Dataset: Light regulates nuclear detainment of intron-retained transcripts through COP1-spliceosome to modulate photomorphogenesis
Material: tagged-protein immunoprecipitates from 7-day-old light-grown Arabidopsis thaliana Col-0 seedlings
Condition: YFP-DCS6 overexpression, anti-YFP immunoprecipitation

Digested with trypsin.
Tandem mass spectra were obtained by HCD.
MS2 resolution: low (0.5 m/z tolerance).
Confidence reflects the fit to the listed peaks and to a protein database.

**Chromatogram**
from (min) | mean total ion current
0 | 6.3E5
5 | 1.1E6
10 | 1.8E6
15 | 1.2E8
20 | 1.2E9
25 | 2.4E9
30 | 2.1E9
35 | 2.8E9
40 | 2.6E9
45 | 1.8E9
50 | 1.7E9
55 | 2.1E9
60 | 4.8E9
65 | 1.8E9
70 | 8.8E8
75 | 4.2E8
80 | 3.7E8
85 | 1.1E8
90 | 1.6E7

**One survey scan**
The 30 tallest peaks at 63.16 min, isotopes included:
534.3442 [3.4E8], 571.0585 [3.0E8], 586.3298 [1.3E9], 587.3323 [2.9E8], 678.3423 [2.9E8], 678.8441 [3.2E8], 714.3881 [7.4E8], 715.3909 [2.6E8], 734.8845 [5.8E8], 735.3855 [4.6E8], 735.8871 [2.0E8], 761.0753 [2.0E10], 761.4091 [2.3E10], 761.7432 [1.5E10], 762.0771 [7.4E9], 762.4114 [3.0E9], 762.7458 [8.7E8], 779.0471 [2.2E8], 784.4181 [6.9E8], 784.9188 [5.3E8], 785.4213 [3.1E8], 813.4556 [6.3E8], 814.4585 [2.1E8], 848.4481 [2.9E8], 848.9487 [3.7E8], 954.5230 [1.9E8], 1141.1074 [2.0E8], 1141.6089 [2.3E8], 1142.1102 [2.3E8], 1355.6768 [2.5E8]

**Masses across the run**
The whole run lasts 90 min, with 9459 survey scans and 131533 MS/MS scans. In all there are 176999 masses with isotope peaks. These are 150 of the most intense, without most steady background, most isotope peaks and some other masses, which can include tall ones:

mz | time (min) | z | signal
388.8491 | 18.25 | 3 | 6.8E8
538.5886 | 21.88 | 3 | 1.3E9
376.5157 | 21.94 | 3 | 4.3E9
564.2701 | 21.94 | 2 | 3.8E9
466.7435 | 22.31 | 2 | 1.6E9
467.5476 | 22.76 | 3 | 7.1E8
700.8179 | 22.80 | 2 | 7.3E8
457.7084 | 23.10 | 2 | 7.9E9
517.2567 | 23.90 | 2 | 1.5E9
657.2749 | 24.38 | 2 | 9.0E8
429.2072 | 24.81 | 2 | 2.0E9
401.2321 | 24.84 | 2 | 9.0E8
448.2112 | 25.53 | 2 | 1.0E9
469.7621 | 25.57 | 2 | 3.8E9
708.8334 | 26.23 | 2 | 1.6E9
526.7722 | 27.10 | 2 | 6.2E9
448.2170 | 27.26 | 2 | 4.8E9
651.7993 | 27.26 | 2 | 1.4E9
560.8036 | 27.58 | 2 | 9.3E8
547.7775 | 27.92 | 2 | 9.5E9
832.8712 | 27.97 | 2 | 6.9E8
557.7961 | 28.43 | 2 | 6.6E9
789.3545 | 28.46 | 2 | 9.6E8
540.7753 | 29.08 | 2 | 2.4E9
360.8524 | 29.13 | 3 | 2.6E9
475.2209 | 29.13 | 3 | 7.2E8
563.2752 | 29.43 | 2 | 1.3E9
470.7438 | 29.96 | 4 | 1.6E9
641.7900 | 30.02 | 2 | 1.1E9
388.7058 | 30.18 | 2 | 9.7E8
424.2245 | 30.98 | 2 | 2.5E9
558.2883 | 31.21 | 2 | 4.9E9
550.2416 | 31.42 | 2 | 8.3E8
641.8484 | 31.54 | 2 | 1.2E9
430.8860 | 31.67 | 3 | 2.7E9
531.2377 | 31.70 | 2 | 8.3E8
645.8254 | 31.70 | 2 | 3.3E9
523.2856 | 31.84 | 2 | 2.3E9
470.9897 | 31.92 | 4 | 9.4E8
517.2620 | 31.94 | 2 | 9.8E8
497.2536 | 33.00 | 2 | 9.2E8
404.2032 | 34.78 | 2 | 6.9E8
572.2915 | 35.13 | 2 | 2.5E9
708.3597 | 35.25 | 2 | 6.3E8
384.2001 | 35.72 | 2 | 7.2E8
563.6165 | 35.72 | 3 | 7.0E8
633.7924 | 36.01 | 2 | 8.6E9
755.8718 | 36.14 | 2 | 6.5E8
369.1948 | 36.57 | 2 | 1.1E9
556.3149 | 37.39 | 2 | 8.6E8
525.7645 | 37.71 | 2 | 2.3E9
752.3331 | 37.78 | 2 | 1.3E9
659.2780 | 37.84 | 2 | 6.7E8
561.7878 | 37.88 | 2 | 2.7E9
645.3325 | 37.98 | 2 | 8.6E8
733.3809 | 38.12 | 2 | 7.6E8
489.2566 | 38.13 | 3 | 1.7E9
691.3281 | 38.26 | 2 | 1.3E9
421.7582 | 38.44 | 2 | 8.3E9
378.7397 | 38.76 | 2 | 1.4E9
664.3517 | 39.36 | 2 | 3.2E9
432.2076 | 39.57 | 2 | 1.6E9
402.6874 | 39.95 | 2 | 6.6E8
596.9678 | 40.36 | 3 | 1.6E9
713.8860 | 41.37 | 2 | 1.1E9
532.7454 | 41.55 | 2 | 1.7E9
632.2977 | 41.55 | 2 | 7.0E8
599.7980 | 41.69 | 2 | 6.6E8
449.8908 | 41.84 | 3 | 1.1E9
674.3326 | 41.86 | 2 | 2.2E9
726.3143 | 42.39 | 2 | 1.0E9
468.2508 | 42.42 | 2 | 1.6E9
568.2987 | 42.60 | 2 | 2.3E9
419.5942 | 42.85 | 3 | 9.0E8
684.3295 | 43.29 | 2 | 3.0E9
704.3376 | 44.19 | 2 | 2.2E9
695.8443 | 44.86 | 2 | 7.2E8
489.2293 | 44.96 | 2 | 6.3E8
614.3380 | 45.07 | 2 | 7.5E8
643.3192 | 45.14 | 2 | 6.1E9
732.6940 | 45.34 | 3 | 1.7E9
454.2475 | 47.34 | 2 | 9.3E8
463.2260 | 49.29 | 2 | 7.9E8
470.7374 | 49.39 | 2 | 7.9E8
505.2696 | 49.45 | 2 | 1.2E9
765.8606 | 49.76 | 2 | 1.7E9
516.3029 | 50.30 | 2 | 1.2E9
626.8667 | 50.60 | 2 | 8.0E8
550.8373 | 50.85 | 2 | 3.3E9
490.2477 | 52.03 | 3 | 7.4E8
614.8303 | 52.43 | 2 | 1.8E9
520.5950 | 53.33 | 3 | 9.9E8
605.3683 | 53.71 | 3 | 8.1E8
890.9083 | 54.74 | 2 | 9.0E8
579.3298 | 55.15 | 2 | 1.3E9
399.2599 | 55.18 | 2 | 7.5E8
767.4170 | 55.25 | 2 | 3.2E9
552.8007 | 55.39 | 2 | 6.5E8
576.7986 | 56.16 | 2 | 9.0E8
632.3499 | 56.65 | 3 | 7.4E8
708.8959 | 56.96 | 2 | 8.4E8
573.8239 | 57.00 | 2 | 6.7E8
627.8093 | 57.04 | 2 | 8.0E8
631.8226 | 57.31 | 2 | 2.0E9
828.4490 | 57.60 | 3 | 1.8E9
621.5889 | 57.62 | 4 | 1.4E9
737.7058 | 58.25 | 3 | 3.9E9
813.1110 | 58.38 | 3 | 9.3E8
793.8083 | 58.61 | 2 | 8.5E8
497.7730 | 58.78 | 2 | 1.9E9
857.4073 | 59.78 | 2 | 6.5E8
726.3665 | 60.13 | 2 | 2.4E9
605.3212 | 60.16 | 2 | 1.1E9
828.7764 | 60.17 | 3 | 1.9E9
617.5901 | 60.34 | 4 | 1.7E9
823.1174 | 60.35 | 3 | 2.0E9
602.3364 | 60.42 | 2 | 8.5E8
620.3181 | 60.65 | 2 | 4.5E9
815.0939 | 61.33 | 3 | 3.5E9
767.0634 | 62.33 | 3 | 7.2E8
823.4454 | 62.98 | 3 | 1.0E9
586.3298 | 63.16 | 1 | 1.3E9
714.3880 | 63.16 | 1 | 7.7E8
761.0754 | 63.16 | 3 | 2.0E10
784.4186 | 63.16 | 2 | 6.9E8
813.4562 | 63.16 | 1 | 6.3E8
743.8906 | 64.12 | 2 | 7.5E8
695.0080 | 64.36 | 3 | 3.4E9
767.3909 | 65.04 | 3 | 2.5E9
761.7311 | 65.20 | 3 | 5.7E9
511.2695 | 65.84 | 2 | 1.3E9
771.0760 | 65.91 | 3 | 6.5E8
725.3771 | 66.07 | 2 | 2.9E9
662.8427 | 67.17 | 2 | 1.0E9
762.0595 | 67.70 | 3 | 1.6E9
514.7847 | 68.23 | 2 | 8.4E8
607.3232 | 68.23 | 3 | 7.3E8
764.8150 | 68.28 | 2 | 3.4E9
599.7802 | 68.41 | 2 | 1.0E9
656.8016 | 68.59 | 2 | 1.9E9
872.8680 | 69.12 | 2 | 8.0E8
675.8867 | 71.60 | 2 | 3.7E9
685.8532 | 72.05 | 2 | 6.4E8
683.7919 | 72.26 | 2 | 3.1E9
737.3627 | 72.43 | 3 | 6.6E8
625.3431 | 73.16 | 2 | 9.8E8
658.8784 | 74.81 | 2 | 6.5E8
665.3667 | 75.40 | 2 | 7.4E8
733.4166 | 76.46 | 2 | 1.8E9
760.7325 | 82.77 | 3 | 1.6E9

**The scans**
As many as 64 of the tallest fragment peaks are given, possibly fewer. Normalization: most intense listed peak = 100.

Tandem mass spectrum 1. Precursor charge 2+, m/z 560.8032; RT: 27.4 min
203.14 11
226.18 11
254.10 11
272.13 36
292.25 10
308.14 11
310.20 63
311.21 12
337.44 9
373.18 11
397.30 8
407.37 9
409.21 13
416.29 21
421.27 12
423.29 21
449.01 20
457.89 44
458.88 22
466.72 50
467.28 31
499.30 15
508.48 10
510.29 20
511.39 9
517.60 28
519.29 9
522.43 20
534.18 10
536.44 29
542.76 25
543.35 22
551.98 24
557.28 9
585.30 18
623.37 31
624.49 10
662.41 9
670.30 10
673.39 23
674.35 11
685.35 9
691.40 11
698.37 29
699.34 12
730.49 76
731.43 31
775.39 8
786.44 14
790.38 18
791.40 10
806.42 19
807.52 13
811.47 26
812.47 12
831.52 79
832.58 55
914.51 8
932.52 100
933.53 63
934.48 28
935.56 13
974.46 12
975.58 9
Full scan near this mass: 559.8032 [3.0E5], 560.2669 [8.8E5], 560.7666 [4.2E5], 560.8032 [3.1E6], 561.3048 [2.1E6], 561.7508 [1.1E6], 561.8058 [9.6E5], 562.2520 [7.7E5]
Annotated peaks: 310.20 y2 +YK, 423.29 y3 +I, 536.44 y4 +L, 673.39 y5 +H, 337.44 y5(2+), 730.49 y6 +G, 831.52 y7 +T, 416.29 y7(2+), 932.52 y8 +T, 466.72 y8(2+), 585.30 b6, 698.37 b7 +L, 811.47 b8 +I, 974.46 b9 +Y, 914.51 y8-18, 272.13 b3-18, 373.18 b4-18, 551.98 precursor-18(2+), 674.35 y5 iso1, 699.34 b7 iso1, 731.43 y6 iso1, 812.47 b8 iso1, 933.53 y8 iso1, 975.58 b9 iso1
Likeliest peptide: STTTGHLIYK - 99%
From: Elongation factor 1-alpha 1 (A1, P0DH99)

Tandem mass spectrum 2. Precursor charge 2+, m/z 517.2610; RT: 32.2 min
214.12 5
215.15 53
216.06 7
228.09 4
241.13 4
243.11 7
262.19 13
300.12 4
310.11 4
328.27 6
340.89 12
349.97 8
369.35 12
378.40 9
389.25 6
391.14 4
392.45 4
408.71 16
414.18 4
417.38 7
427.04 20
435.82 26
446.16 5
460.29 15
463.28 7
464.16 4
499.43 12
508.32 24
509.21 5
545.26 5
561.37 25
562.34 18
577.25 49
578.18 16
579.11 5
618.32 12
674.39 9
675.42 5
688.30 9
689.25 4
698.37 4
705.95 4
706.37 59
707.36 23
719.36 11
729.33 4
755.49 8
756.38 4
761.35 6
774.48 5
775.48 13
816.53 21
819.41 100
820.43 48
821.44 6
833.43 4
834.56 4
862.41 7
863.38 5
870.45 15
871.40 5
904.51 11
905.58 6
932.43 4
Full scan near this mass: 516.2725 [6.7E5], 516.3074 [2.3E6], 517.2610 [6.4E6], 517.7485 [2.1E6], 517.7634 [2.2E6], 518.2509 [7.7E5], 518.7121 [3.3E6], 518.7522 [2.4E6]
Annotated peaks: 262.19 y2 +SR, 391.14 y3 +E, 577.25 y5 +GE, 706.37 y6 +E, 819.41 y7 +L, 932.43 y8 +L, 215.15 b2 +TL, 328.27 b3 +L, 688.30 y6-18, 508.32 precursor-18(2+), 578.18 y5 iso1, 707.36 y6 iso1, 820.43 y7 iso1
Likeliest peptide: TLLEGEESR - 99%
From: Keratin, type II cytoskeletal 1 (KRT1, P04264, Homo sapiens) (or a close relative), a common contaminant

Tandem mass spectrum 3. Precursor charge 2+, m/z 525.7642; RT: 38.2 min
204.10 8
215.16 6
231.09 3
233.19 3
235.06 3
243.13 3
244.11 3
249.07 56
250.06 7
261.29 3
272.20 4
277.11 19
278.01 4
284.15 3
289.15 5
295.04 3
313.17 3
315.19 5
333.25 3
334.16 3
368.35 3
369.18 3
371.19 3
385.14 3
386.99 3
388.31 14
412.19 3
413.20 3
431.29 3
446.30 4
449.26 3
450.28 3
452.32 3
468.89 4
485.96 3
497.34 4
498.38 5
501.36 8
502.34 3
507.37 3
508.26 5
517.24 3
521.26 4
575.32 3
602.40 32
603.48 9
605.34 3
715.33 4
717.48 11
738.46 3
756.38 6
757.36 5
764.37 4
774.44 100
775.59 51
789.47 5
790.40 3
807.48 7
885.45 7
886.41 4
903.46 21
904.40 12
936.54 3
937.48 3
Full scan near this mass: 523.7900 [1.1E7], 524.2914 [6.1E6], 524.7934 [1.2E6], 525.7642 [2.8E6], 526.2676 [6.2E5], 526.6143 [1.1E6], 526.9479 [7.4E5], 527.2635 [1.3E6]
Annotated peaks: 289.15 y2 +NR, 388.31 y3 +V, 501.36 y4 +L, 602.40 y5 +T, 717.48 y6 +D, 774.44 y7 +G, 903.46 y8 +E, 277.11 b2 +FE, 334.16 b3 +G, 449.26 b4 +D, 272.20 y2-17, 371.19 y3-17, 756.38 y7-18, 885.45 y8-18, 249.07 a2, 502.34 y4 iso1, 603.48 y5 iso1, 775.59 y7 iso1, 904.40 y8 iso1
Likeliest peptide: FEGDTLVNR - 99%
From: Green fluorescent protein (GFP, P42212, Aequorea victoria)

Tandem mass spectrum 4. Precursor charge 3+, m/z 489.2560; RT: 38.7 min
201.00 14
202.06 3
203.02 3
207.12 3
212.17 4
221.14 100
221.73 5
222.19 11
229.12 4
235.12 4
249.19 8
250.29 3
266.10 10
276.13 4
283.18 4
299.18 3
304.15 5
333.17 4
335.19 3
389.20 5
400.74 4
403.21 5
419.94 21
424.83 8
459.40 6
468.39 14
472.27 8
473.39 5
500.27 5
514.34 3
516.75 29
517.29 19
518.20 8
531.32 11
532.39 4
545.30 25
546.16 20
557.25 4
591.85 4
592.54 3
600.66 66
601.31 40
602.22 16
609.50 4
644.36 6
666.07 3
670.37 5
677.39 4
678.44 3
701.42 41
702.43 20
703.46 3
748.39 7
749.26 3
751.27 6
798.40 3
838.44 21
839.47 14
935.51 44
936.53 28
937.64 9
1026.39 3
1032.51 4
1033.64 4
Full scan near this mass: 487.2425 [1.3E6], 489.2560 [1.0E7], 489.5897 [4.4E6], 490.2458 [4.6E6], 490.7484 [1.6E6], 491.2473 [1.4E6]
Annotated peaks: 304.15 y2 +ER, 403.21 y3 +V, 644.36 y5 +IQ, 701.42 y6 +G, 838.44 y7 +H, 419.94 y7(2+), 1032.51 y9 +PP, 516.75 y9(2+), 545.30 y10(2+) +G, 609.50 y11(2+) +Q, 249.19 b2 +TF, 748.39 b7-17, 221.14 a2, 266.10 y4(2+) or b5(2+), 468.39 y8(2+) or b9(2+), 531.32 y4 or b5, 935.51 y8 or b9, 702.43 y6 iso1, 749.26 b7-17 iso1, 839.47 y7 iso1, 1033.64 y9 iso1
Likeliest peptide: TFQGPPHGIQVER - 99%
From: Ribulose bisphosphate carboxylase large chain (rbcL, O03042)

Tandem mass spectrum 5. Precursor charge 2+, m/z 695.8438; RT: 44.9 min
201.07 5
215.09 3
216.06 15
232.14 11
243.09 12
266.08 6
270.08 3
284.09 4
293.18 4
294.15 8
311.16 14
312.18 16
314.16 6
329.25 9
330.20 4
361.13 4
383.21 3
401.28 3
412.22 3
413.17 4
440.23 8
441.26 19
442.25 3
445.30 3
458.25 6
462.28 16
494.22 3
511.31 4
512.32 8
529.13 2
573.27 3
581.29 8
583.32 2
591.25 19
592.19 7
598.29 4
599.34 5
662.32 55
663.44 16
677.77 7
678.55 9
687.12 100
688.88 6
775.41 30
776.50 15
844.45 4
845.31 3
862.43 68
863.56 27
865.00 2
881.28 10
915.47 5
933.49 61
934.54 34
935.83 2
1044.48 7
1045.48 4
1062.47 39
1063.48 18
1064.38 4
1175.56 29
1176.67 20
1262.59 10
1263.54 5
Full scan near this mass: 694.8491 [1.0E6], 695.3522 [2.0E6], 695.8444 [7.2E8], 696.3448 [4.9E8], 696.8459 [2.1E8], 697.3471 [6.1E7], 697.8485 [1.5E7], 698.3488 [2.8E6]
Annotated peaks: 232.14 y2 +GR, 361.13 y3 +E, 462.28 y4 +T, 591.25 y5 +E, 662.32 y6 +A, 775.41 y7 +L, 862.43 y8 +S, 933.49 y9 +A, 1062.47 y10 +E, 1175.56 y11 +L, 1262.59 y12 +S, 216.06 b2 +QS, 329.25 b3 +L, 458.25 b4 +E, 529.13 b5 +A, 215.09 y2-17, 445.30 y4-17, 573.27 y5-18, 844.45 y8-18, 915.47 y9-18, 1044.48 y10-18, 311.16 b3-18, 312.18 b3-17, 440.23 b4-18, 441.26 b4-17, 511.31 b5-18, 512.32 b5-17, 598.29 b6-18, 599.34 b6-17, 687.12 precursor-18(2+), 442.25 b4-17 iso1, 592.19 y5 iso1, 663.44 y6 iso1, 776.50 y7 iso1, 863.56 y8 iso1, 934.54 y9 iso1, 1063.48 y10 iso1, 1176.67 y11 iso1, 1263.54 y12 iso1
Likeliest peptide: QSLEASLAETEGR - 99%
From: Keratin, type I cytoskeletal 10 (KRT10, P13645, Homo sapiens) (or a close relative), a common contaminant

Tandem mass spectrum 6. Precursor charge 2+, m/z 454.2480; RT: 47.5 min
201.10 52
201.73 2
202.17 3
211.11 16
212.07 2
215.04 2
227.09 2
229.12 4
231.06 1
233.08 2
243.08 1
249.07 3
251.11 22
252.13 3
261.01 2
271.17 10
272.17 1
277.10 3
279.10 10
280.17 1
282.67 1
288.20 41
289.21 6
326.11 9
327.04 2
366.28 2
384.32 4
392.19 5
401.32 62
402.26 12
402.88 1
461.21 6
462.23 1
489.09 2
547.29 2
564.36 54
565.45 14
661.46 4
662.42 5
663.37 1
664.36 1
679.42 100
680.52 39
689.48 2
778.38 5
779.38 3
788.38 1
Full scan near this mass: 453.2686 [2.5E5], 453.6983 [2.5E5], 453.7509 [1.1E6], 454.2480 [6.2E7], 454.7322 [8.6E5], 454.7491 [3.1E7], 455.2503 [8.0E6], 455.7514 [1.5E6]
Annotated peaks: 288.20 y2 +LR, 401.32 y3 +L, 564.36 y4 +Y, 679.42 y5 +D, 778.38 y6 +V, 229.12 b2 +EV, 271.17 y2-17, 384.32 y3-17, 661.46 y5-18, 662.42 y5-17, 211.11 b2-18, 326.11 b3-18, 201.10 a2, 402.26 y3 iso1, 565.45 y4 iso1, 663.37 y5-17 iso1, 680.52 y5 iso1, 779.38 y6 iso1
Likeliest peptide: EVDYLLR - 50%; or EVDYLIR - 50%
These differ only by I and L, which have the same mass.
From: Ribulose bisphosphate carboxylase small subunit 2B, chloroplastic (RBCS-2B, P10797) (or a close relative)

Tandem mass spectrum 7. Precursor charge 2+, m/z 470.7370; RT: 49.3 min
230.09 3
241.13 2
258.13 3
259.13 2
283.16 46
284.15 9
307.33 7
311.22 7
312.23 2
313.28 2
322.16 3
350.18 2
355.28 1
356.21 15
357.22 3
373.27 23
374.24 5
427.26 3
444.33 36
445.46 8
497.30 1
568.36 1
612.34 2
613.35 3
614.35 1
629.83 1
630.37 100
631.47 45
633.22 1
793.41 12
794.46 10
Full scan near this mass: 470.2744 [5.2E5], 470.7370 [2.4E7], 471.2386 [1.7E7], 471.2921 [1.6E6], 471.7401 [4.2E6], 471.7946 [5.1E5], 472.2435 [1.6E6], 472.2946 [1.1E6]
Annotated peaks: 373.27 y3 +PTR, 444.33 y4 +A, 630.37 y5 +W, 793.41 y6 +Y, 311.22 b2 +FY, 497.30 b3 +W, 258.13 y2-18, 356.21 y3-17, 427.26 y4-17, 612.34 y5-18, 613.35 y5-17, 283.16 a2, 357.22 y3-17 iso1, 374.24 y3 iso1, 445.46 y4 iso1, 614.35 y5-17 iso1, 631.47 y5 iso1
Likeliest peptide: FYWAPTR - 99%
From: Ribulose bisphosphate carboxylase/oxygenase activase, chloroplastic (RCA, P10896)

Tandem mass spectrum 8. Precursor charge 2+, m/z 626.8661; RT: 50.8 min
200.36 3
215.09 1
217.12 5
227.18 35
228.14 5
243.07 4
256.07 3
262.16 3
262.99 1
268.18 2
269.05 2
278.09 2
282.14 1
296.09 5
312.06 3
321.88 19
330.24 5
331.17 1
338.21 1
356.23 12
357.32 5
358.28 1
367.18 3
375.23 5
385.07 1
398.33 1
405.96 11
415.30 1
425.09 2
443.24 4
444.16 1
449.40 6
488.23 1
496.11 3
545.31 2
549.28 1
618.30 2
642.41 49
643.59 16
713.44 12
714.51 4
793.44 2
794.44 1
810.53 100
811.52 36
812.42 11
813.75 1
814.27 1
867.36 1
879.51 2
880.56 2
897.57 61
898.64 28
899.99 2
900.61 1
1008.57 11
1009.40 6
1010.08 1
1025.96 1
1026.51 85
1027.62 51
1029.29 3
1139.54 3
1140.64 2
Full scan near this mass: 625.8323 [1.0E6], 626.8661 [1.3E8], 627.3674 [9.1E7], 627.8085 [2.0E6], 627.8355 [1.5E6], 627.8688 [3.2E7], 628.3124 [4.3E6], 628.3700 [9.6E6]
Annotated peaks: 262.16 y2 +SR, 375.23 y3 +I, 545.31 y5 +GI, 642.41 y6 +P, 321.88 y6(2+), 713.44 y7 +A, 810.53 y8 +P, 405.96 y8(2+), 897.57 y9 +S, 449.40 y9(2+), 1026.51 y10 +E, 1139.54 y11 +I, 227.18 b2 +LI, 356.23 b3 +E, 443.24 b4 +S, 880.56 y9-17, 1008.57 y10-18, 444.16 b4 iso1, 643.59 y6 iso1, 714.51 y7 iso1, 811.52 y8 iso1, 898.64 y9 iso1, 1009.40 y10-18 iso1, 1027.62 y10 iso1, 1140.64 y11 iso1
Likeliest peptide: LIESPAPGIISR - 99%
From: ATP synthase subunit alpha, chloroplastic (atpA, P56757)

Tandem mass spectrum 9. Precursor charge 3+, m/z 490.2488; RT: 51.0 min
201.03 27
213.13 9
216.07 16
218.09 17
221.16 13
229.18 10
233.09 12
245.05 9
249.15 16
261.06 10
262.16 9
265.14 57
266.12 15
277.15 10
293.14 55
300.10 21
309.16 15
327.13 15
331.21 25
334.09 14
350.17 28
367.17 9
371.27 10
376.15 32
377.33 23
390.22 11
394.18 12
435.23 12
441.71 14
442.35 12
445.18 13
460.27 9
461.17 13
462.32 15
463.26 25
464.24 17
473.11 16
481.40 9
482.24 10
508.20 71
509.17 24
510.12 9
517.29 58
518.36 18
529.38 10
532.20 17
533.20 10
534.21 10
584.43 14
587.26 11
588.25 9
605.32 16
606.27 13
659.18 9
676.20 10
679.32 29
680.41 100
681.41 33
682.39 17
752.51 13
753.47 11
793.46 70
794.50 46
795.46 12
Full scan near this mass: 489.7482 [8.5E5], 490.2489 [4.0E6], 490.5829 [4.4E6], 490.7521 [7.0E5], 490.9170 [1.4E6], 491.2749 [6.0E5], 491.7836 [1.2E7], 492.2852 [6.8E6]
Annotated peaks: 218.09 y2 +AK, 331.21 y3 +L, 460.27 y4 +E, 517.29 y5 +G, 680.41 y6 +Y, 793.46 y7 +L, 481.40 y9(2+) +PA, 293.14 b2 +YE, 394.18 b3 +T, 508.20 b4 +N, 605.32 b5 +P, 676.20 b6 +A, 376.15 b3-18, 587.26 b5-18, 265.14 a2, 509.17 b4 iso1, 518.36 y5 iso1, 681.41 y6 iso1, 794.50 y7 iso1
Likeliest peptide: YETNPALYGELAK - 99%
From: Beta carbonic anhydrase 2, chloroplastic (BCA2, P42737) (or a close relative)

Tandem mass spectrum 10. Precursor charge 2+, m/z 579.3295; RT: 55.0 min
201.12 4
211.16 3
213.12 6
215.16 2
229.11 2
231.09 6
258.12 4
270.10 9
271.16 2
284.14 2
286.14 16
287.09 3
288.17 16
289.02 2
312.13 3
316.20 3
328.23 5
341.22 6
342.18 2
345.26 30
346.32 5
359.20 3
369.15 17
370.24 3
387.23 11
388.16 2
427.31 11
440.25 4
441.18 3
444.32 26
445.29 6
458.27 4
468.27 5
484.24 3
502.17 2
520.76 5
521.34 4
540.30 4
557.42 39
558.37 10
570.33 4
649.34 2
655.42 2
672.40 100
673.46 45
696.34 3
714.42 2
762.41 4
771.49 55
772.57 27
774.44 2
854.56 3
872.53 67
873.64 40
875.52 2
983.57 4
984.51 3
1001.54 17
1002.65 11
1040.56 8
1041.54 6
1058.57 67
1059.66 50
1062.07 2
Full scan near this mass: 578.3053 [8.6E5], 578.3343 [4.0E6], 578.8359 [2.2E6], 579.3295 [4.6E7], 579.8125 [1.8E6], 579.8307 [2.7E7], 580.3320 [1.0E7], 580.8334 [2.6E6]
Annotated peaks: 288.17 y2 +LR, 345.26 y3 +G, 444.32 y4 +V, 557.42 y5 +L, 672.40 y6 +D, 771.49 y7 +V, 872.53 y8 +T, 1001.54 y9 +E, 1058.57 y10 +G, 286.14 b3 +VGE, 387.23 b4 +T, 714.42 b7 +VDL, 427.31 y4-17, 540.30 y5-17, 655.42 y6-17, 854.56 y8-18, 1040.56 y10-18, 369.15 b4-18, 468.27 b5-18, 696.34 b7-18, 258.12 a3, 359.20 a4, 458.27 a5, 570.33 precursor-18(2+), 370.24 b4-18 iso1, 388.16 b4 iso1, 445.29 y4 iso1, 558.37 y5 iso1, 673.46 y6 iso1, 772.57 y7 iso1, 873.64 y8 iso1, 1002.65 y9 iso1, 1059.66 y10 iso1
Likeliest peptide: VGETVDLVGLR - 99%
From: Elongation factor Tu, chloroplastic (TUFA, P17745)

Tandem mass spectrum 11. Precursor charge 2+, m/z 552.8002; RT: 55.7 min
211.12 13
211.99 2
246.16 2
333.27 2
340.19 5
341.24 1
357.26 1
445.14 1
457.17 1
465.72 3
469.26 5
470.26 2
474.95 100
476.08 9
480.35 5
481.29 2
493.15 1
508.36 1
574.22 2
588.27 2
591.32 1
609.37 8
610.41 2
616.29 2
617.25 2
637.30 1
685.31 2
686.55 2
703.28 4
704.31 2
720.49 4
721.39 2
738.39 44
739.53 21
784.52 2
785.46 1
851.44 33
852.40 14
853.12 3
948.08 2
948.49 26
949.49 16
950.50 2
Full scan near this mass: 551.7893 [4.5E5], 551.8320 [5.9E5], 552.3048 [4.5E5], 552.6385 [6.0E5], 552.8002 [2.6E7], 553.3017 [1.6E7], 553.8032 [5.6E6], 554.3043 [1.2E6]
Annotated peaks: 246.16 y2 +VK, 333.27 y3 +S, 480.35 y4 +F, 609.37 y5 +E, 738.39 y6 +E, 851.44 y7 +L, 948.49 y8 +P, 474.95 y8(2+), 720.49 y6-18, 481.29 y4 iso1, 610.41 y5 iso1, 739.53 y6 iso1, 852.40 y7 iso1, 949.49 y8 iso1
Likeliest peptide: GVPLEEFSVK - 99%
From: Splicing factor Cactin (CTN, F4I2J8)

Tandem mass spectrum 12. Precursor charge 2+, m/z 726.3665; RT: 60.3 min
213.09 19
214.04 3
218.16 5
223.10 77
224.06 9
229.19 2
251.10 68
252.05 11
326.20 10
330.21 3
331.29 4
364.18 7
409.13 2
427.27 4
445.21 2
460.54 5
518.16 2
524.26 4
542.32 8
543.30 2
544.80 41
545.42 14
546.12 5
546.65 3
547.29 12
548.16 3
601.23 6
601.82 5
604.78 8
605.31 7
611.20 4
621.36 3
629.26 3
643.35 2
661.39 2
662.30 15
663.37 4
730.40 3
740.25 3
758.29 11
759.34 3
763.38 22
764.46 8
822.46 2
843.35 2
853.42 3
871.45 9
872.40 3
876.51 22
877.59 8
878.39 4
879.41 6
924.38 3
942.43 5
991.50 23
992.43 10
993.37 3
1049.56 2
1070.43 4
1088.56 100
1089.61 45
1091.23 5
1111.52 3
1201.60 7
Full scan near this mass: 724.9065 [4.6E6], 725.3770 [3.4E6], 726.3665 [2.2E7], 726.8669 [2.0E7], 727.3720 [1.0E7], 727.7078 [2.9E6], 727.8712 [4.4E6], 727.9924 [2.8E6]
Annotated peaks: 218.16 y2 +AK, 331.29 y3 +L, 547.29 y5 +SE, 662.30 y6 +D, 763.38 y7 +T, 876.51 y8 +L, 991.50 y9 +D, 1088.56 y10 +P, 544.80 y10(2+), 1201.60 y11 +L, 251.10 b2 +SY, 364.18 b3 +L, 1070.43 y10-18, 223.10 a2, 661.39 a6, 548.16 y5 iso1, 663.37 y6 iso1, 764.46 y7 iso1, 877.59 y8 iso1, 1089.61 y10 iso1
Likeliest peptide: SYLPDLTDSELAK - 99%
From: Ribulose bisphosphate carboxylase small subunit 1A, chloroplastic (RBCS-1A, P10795)

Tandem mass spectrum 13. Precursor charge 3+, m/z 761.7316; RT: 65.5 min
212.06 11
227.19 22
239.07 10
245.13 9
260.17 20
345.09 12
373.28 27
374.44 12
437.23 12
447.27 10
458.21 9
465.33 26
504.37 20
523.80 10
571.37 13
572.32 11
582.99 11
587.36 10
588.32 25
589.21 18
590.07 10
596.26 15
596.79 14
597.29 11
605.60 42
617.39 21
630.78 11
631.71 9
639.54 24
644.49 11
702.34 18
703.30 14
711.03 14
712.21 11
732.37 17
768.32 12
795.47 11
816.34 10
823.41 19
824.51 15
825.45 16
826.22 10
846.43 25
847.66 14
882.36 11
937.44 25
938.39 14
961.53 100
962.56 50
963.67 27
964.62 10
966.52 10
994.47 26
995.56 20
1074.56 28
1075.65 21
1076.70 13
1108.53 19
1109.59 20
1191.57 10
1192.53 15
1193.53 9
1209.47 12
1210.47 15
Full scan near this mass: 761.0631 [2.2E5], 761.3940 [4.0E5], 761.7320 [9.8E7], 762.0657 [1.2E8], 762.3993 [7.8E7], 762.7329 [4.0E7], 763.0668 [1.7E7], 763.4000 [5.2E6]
Annotated peaks: 260.17 y2 +IK, 373.28 y3 +L, 504.37 y4 +M, 617.39 y5 +I, 732.37 y6 +D, 846.43 y7 +N, 961.53 y8 +D, 1074.56 y9 +L, 588.32 y10(2+) +T, 227.19 b2 +II, 465.33 b4 +TH, 823.41 b7 +PNF, 937.44 b8 +N, 994.47 b9 +G, 1108.53 b10 +N, 605.60 b11(2+) +T, 447.27 b4-18, 1191.57 b11-18, 596.26 b11-18(2+), 437.23 a4, 966.52 a9, 795.47 a7 or y14-18(2+), 938.39 b8 iso1, 962.56 y8 iso1, 995.56 b9 iso1, 1075.65 y9 iso1
Likeliest peptide: IITHPNFNGNTLDNDIMLIK - 99%
From: Trypsin (P00761, Sus scrofa), a common contaminant

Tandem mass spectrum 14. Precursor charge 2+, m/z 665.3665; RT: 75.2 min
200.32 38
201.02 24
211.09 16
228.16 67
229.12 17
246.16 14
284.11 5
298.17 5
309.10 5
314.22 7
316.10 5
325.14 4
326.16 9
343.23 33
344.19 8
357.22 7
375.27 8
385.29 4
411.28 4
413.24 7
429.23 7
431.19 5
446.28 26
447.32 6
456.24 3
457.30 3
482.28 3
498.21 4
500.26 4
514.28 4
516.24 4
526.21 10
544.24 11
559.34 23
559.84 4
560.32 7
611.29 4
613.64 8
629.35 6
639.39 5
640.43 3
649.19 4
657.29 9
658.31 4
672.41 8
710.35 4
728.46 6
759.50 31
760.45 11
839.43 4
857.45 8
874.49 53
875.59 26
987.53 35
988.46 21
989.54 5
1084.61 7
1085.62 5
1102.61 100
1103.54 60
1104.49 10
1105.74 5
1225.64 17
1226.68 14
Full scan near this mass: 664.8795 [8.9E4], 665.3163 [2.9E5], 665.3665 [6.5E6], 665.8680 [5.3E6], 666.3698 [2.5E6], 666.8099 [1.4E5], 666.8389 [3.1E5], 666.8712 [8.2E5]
Annotated peaks: 246.16 y2 +VK, 375.27 y3 +E, 446.28 y4 +A, 559.34 y5 +I, 672.41 y6 +I, 759.50 y7 +S, 874.49 y8 +D, 987.53 y9 +L, 1102.61 y10 +D, 228.16 b2 +NL, 343.23 b3 +D, 456.24 b4 +L, 658.31 b6 +DS, 357.22 y3-18, 429.23 y4-17, 857.45 y8-17, 211.09 b2-17, 325.14 b3-18, 326.16 b3-17, 200.32 a2, 447.32 y4 iso1, 760.45 y7 iso1, 875.59 y8 iso1, 988.46 y9 iso1, 1103.54 y10 iso1
Likeliest peptide: NLDLDSIIAEVK - 99%
From: Keratin, type II cytoskeletal 2 epidermal (KRT2, P35908, Homo sapiens) (or a close relative), a common contaminant

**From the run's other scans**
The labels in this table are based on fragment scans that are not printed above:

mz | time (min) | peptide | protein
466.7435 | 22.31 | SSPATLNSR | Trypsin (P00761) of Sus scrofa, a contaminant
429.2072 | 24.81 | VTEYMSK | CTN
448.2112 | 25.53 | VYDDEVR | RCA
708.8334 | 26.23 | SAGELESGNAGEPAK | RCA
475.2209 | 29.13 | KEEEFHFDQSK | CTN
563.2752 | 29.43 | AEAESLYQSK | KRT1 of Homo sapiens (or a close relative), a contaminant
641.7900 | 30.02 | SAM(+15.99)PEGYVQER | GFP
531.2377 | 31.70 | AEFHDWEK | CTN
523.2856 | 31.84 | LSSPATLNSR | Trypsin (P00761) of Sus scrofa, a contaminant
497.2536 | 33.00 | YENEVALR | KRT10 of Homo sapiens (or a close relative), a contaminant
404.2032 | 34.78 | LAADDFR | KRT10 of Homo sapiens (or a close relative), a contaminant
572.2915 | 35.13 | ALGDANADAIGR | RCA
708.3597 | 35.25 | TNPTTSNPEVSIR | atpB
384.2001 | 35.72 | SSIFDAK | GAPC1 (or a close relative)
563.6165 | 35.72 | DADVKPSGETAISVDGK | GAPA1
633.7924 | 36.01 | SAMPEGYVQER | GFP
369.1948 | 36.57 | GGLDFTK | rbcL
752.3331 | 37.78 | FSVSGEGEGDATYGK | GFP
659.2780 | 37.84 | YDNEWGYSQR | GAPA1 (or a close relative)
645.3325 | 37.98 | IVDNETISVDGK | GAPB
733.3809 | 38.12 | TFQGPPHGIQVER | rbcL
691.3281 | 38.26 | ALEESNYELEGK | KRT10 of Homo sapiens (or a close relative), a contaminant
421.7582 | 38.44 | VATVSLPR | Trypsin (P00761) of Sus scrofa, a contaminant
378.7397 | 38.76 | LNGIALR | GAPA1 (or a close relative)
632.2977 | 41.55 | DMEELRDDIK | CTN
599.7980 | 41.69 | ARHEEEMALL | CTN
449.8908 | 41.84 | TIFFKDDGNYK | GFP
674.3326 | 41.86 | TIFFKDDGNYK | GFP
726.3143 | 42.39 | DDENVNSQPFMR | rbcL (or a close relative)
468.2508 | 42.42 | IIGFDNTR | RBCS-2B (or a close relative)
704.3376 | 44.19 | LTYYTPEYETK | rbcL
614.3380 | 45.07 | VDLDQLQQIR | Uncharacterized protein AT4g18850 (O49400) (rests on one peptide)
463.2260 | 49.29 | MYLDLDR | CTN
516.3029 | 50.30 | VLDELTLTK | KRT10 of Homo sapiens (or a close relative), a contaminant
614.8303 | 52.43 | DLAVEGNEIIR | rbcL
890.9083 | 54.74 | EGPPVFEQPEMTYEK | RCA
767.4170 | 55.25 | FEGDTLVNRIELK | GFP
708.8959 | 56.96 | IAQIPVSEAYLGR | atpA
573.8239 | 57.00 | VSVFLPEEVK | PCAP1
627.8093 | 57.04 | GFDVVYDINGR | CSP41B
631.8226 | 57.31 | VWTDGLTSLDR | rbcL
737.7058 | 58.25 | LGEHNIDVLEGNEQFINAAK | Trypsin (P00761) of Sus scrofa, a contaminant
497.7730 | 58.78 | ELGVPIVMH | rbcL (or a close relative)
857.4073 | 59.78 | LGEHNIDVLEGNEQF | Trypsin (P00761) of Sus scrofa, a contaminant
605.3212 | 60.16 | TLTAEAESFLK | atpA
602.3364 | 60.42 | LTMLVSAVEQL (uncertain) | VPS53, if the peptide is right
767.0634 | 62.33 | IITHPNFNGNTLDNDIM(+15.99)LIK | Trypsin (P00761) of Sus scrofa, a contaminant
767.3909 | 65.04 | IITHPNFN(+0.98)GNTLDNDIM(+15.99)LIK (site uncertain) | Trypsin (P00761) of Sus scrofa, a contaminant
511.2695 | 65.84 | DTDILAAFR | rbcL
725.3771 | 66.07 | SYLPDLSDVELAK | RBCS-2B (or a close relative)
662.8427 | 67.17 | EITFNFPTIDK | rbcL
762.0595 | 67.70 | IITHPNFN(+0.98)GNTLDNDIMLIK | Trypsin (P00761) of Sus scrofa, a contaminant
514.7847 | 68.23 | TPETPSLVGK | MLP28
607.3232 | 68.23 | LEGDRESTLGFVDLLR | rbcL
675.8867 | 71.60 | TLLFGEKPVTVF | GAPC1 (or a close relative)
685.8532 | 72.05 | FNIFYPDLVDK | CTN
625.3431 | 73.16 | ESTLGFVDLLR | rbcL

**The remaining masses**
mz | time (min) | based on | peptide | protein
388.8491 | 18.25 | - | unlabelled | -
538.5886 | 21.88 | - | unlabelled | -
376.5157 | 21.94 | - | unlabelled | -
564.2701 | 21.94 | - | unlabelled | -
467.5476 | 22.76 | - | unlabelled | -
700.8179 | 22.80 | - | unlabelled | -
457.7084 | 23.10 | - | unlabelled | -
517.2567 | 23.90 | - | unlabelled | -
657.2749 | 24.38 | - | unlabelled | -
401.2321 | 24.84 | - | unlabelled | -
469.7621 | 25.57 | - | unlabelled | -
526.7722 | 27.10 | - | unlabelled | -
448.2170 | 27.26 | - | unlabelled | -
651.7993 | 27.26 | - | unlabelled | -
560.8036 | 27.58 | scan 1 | STTTGHLIYK | A1
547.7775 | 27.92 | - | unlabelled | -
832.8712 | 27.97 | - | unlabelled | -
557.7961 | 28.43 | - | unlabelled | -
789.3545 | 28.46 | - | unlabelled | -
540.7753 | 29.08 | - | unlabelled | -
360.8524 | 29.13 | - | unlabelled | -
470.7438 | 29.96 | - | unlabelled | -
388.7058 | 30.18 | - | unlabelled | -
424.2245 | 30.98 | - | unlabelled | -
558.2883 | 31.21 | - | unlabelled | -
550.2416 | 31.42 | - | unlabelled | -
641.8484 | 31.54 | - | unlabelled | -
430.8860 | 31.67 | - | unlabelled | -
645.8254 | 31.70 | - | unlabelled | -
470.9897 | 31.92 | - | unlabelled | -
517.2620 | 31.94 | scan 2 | TLLEGEESR | KRT1 of Homo sapiens (or a close relative), a contaminant
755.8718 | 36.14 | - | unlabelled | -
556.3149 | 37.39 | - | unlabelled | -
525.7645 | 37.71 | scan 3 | FEGDTLVNR | GFP
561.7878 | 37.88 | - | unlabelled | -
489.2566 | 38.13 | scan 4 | TFQGPPHGIQVER | rbcL
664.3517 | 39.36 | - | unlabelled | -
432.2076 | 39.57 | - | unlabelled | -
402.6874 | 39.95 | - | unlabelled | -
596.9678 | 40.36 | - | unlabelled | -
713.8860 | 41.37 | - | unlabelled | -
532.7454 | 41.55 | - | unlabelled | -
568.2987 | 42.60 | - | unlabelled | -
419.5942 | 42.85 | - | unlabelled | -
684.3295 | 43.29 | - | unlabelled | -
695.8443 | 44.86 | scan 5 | QSLEASLAETEGR | KRT10 of Homo sapiens (or a close relative), a contaminant
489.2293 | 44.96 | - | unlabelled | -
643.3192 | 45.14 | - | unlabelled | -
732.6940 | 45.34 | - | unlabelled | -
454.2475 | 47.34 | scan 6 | EVDYLLR (I or L uncertain) | RBCS-2B (or a close relative)
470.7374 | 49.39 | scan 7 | FYWAPTR | RCA
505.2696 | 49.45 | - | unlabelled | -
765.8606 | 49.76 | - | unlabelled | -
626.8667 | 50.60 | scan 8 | LIESPAPGIISR | atpA
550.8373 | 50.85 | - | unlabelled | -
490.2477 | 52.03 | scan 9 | YETNPALYGELAK | BCA2 (or a close relative)
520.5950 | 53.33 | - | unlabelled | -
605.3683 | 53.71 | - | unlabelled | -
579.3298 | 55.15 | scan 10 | VGETVDLVGLR | TUFA
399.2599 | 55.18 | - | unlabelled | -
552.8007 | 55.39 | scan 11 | GVPLEEFSVK | CTN
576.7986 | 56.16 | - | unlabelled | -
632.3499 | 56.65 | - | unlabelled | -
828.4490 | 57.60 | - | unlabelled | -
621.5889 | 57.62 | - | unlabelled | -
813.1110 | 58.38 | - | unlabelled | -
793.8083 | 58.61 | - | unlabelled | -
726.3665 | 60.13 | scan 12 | SYLPDLTDSELAK | RBCS-1A
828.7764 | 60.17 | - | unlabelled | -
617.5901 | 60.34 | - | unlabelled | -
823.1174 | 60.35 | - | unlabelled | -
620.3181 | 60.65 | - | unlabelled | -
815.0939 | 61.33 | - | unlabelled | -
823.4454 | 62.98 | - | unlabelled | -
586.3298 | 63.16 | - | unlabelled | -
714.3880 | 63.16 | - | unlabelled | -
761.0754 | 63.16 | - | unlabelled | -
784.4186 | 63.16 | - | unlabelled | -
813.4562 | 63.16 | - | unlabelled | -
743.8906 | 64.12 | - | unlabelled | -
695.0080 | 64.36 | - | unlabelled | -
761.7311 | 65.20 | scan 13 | IITHPNFNGNTLDNDIMLIK | Trypsin (P00761) of Sus scrofa, a contaminant
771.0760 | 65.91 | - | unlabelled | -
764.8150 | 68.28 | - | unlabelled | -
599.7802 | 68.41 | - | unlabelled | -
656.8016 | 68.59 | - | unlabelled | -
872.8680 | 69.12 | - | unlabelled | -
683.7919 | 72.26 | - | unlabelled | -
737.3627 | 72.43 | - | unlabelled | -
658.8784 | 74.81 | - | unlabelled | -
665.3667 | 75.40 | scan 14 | NLDLDSIIAEVK | KRT2 of Homo sapiens (or a close relative), a contaminant
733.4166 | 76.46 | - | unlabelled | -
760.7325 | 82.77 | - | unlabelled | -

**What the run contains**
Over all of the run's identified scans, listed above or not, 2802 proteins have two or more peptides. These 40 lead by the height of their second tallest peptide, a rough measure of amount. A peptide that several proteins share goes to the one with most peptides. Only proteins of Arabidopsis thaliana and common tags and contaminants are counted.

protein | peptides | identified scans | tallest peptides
Green fluorescent protein (GFP, P42212, Aequorea victoria) | 54 | 252 | 8.6E9 7.6E9 3.2E9
Trypsin (P00761, Sus scrofa), a common contaminant | 39 | 248 | 8.3E9 5.7E9 3.9E9
Ribulose bisphosphate carboxylase large chain (rbcL, O03042) | 81 | 299 | 2.2E9 2.0E9 1.9E9
Ribulose bisphosphate carboxylase/oxygenase activase, chloroplastic (RCA, P10896) | 88 | 301 | 2.5E9 1.6E9 1.0E9
Ribulose bisphosphate carboxylase small subunit 2B, chloroplastic (RBCS-2B, P10797) (or a close relative) | 26 | 77 | 2.9E9 1.6E9 9.3E8
Keratin, type II cytoskeletal 1 (KRT1, P04264, Homo sapiens), a common contaminant | 84 | 264 | 3.0E9 1.3E9 9.8E8
Keratin, type I cytoskeletal 10 (KRT10, P13645, Homo sapiens), a common contaminant | 67 | 255 | 4.8E9 1.3E9 1.2E9
Elongation factor 1-alpha 1 (A1, P0DH99) | 46 | 131 | 1.5E9 9.3E8 5.8E8
ATP synthase subunit alpha, chloroplastic (atpA, P56757) | 50 | 131 | 1.1E9 8.4E8 8.0E8
Splicing factor Cactin (CTN, F4I2J8) | 72 | 279 | 2.0E9 8.3E8 7.9E8
Glyceraldehyde-3-phosphate dehydrogenase GAPC1, cytosolic (GAPC1, P25858) | 55 | 153 | 3.7E9 7.2E8 5.3E8
Glyceraldehyde-3-phosphate dehydrogenase GAPA1, chloroplastic (GAPA1, P25856) | 58 | 184 | 1.4E9 7.0E8 6.7E8
Glyceraldehyde-3-phosphate dehydrogenase GAPB, chloroplastic (GAPB, P25857) | 35 | 111 | 8.6E8 6.2E8 5.3E8
ATP synthase subunit beta, chloroplastic (atpB, P19366) | 60 | 194 | 6.3E8 5.6E8 3.7E8
Large ribosomal subunit protein uL6z/uL6y (RPL9B, P49209) | 32 | 146 | 4.8E8 4.6E8 1.5E8
Ribulose bisphosphate carboxylase small subunit 1A, chloroplastic (RBCS-1A, P10795) | 19 | 49 | 2.4E9 4.2E8 2.1E8
Large ribosomal subunit protein uL14x/uL14z/uL14y (RPL23A, P49690) | 9 | 23 | 3.9E8 3.8E8 2.2E8
Keratin, type II cytoskeletal 2 epidermal (KRT2, P35908, Homo sapiens), a common contaminant | 54 | 160 | 7.4E8 3.7E8 3.2E8
Small ribosomal subunit protein uS11z (RPS14A, Q9SIH0) | 14 | 34 | 5.6E8 3.6E8 1.7E8
Elongation factor Tu, chloroplastic (TUFA, P17745) | 39 | 101 | 1.3E9 3.4E8 2.8E8
Chlorophyll a-b binding protein 2, chloroplastic (LHCB1.1, P0CJ48) (or a close relative) | 20 | 44 | 7.3E8 3.1E8 3.1E8
Protein CURVATURE THYLAKOID 1A, chloroplastic (CURT1A, O04616) | 10 | 26 | 4.6E8 2.8E8 1.8E8
Photosystem II 22 kDa protein, chloroplastic (PSBS, Q9XF91) | 19 | 37 | 2.9E8 2.7E8 2.4E8
Chlorophyll a-b binding protein CP26, chloroplastic (LHCB5, Q9XF89) | 22 | 49 | 3.0E8 2.6E8 1.2E8
Coatomer subunit alpha-2 (At2g21390, Q9SJT9) | 70 | 175 | 2.6E8 2.5E8 2.3E8
Tubulin alpha-2 chain (TUBA2, B9DGT7) | 32 | 85 | 4.4E8 2.5E8 2.2E8
Cysteine-rich repeat secretory protein 38 (CRRSP38, Q9LRJ9) | 6 | 14 | 3.0E8 2.5E8 4.8E7
Beta carbonic anhydrase 2, chloroplastic (BCA2, P42737) | 26 | 65 | 7.4E8 2.4E8 2.2E8
Actin-8 (ACT8, Q96293) (or a close relative) | 33 | 84 | 2.7E8 2.3E8 1.4E8
Keratin, type I cytoskeletal 9 (KRT9, P35527, Homo sapiens), a common contaminant | 42 | 115 | 2.2E8 2.1E8 2.0E8
Protein PLASTID TRANSCRIPTIONALLY ACTIVE 16, chloroplastic (PTAC16, Q9STF2) | 37 | 104 | 2.7E8 1.9E8 1.2E8
Heat shock protein 90-2 (HSP90-2, P55737) | 50 | 121 | 2.2E8 1.8E8 9.6E7
Oxygen-evolving enhancer protein 1-1, chloroplastic (PSBO1, P23321) | 24 | 50 | 2.1E8 1.8E8 1.8E8
Small ribosomal subunit protein uS8c (rps8, P56801) | 9 | 20 | 5.1E8 1.8E8 1.0E8
Heat shock 70 kDa protein 1 (HSP70-1, P22953) | 45 | 126 | 1.7E8 1.7E8 9.1E7
Chloroplast stem-loop binding protein of 41 kDa b, chloroplastic (CSP41B, Q9SA52) | 24 | 72 | 8.0E8 1.7E8 1.4E8
Glutamine synthetase, chloroplastic/mitochondrial (GLN2, Q43127) | 22 | 64 | 2.0E8 1.7E8 1.4E8
Small ribosomal subunit protein uS5c (rps5, P93014) | 17 | 49 | 1.7E8 1.7E8 9.6E7
Oxygen-evolving enhancer protein 3-1, chloroplastic (PSBQ1, Q9XFT3) | 18 | 43 | 2.1E8 1.7E8 1.2E8
Chaperonin 60 subunit beta 1, chloroplastic (CPN60B1, P21240) | 45 | 90 | 1.7E8 1.6E8 1.0E8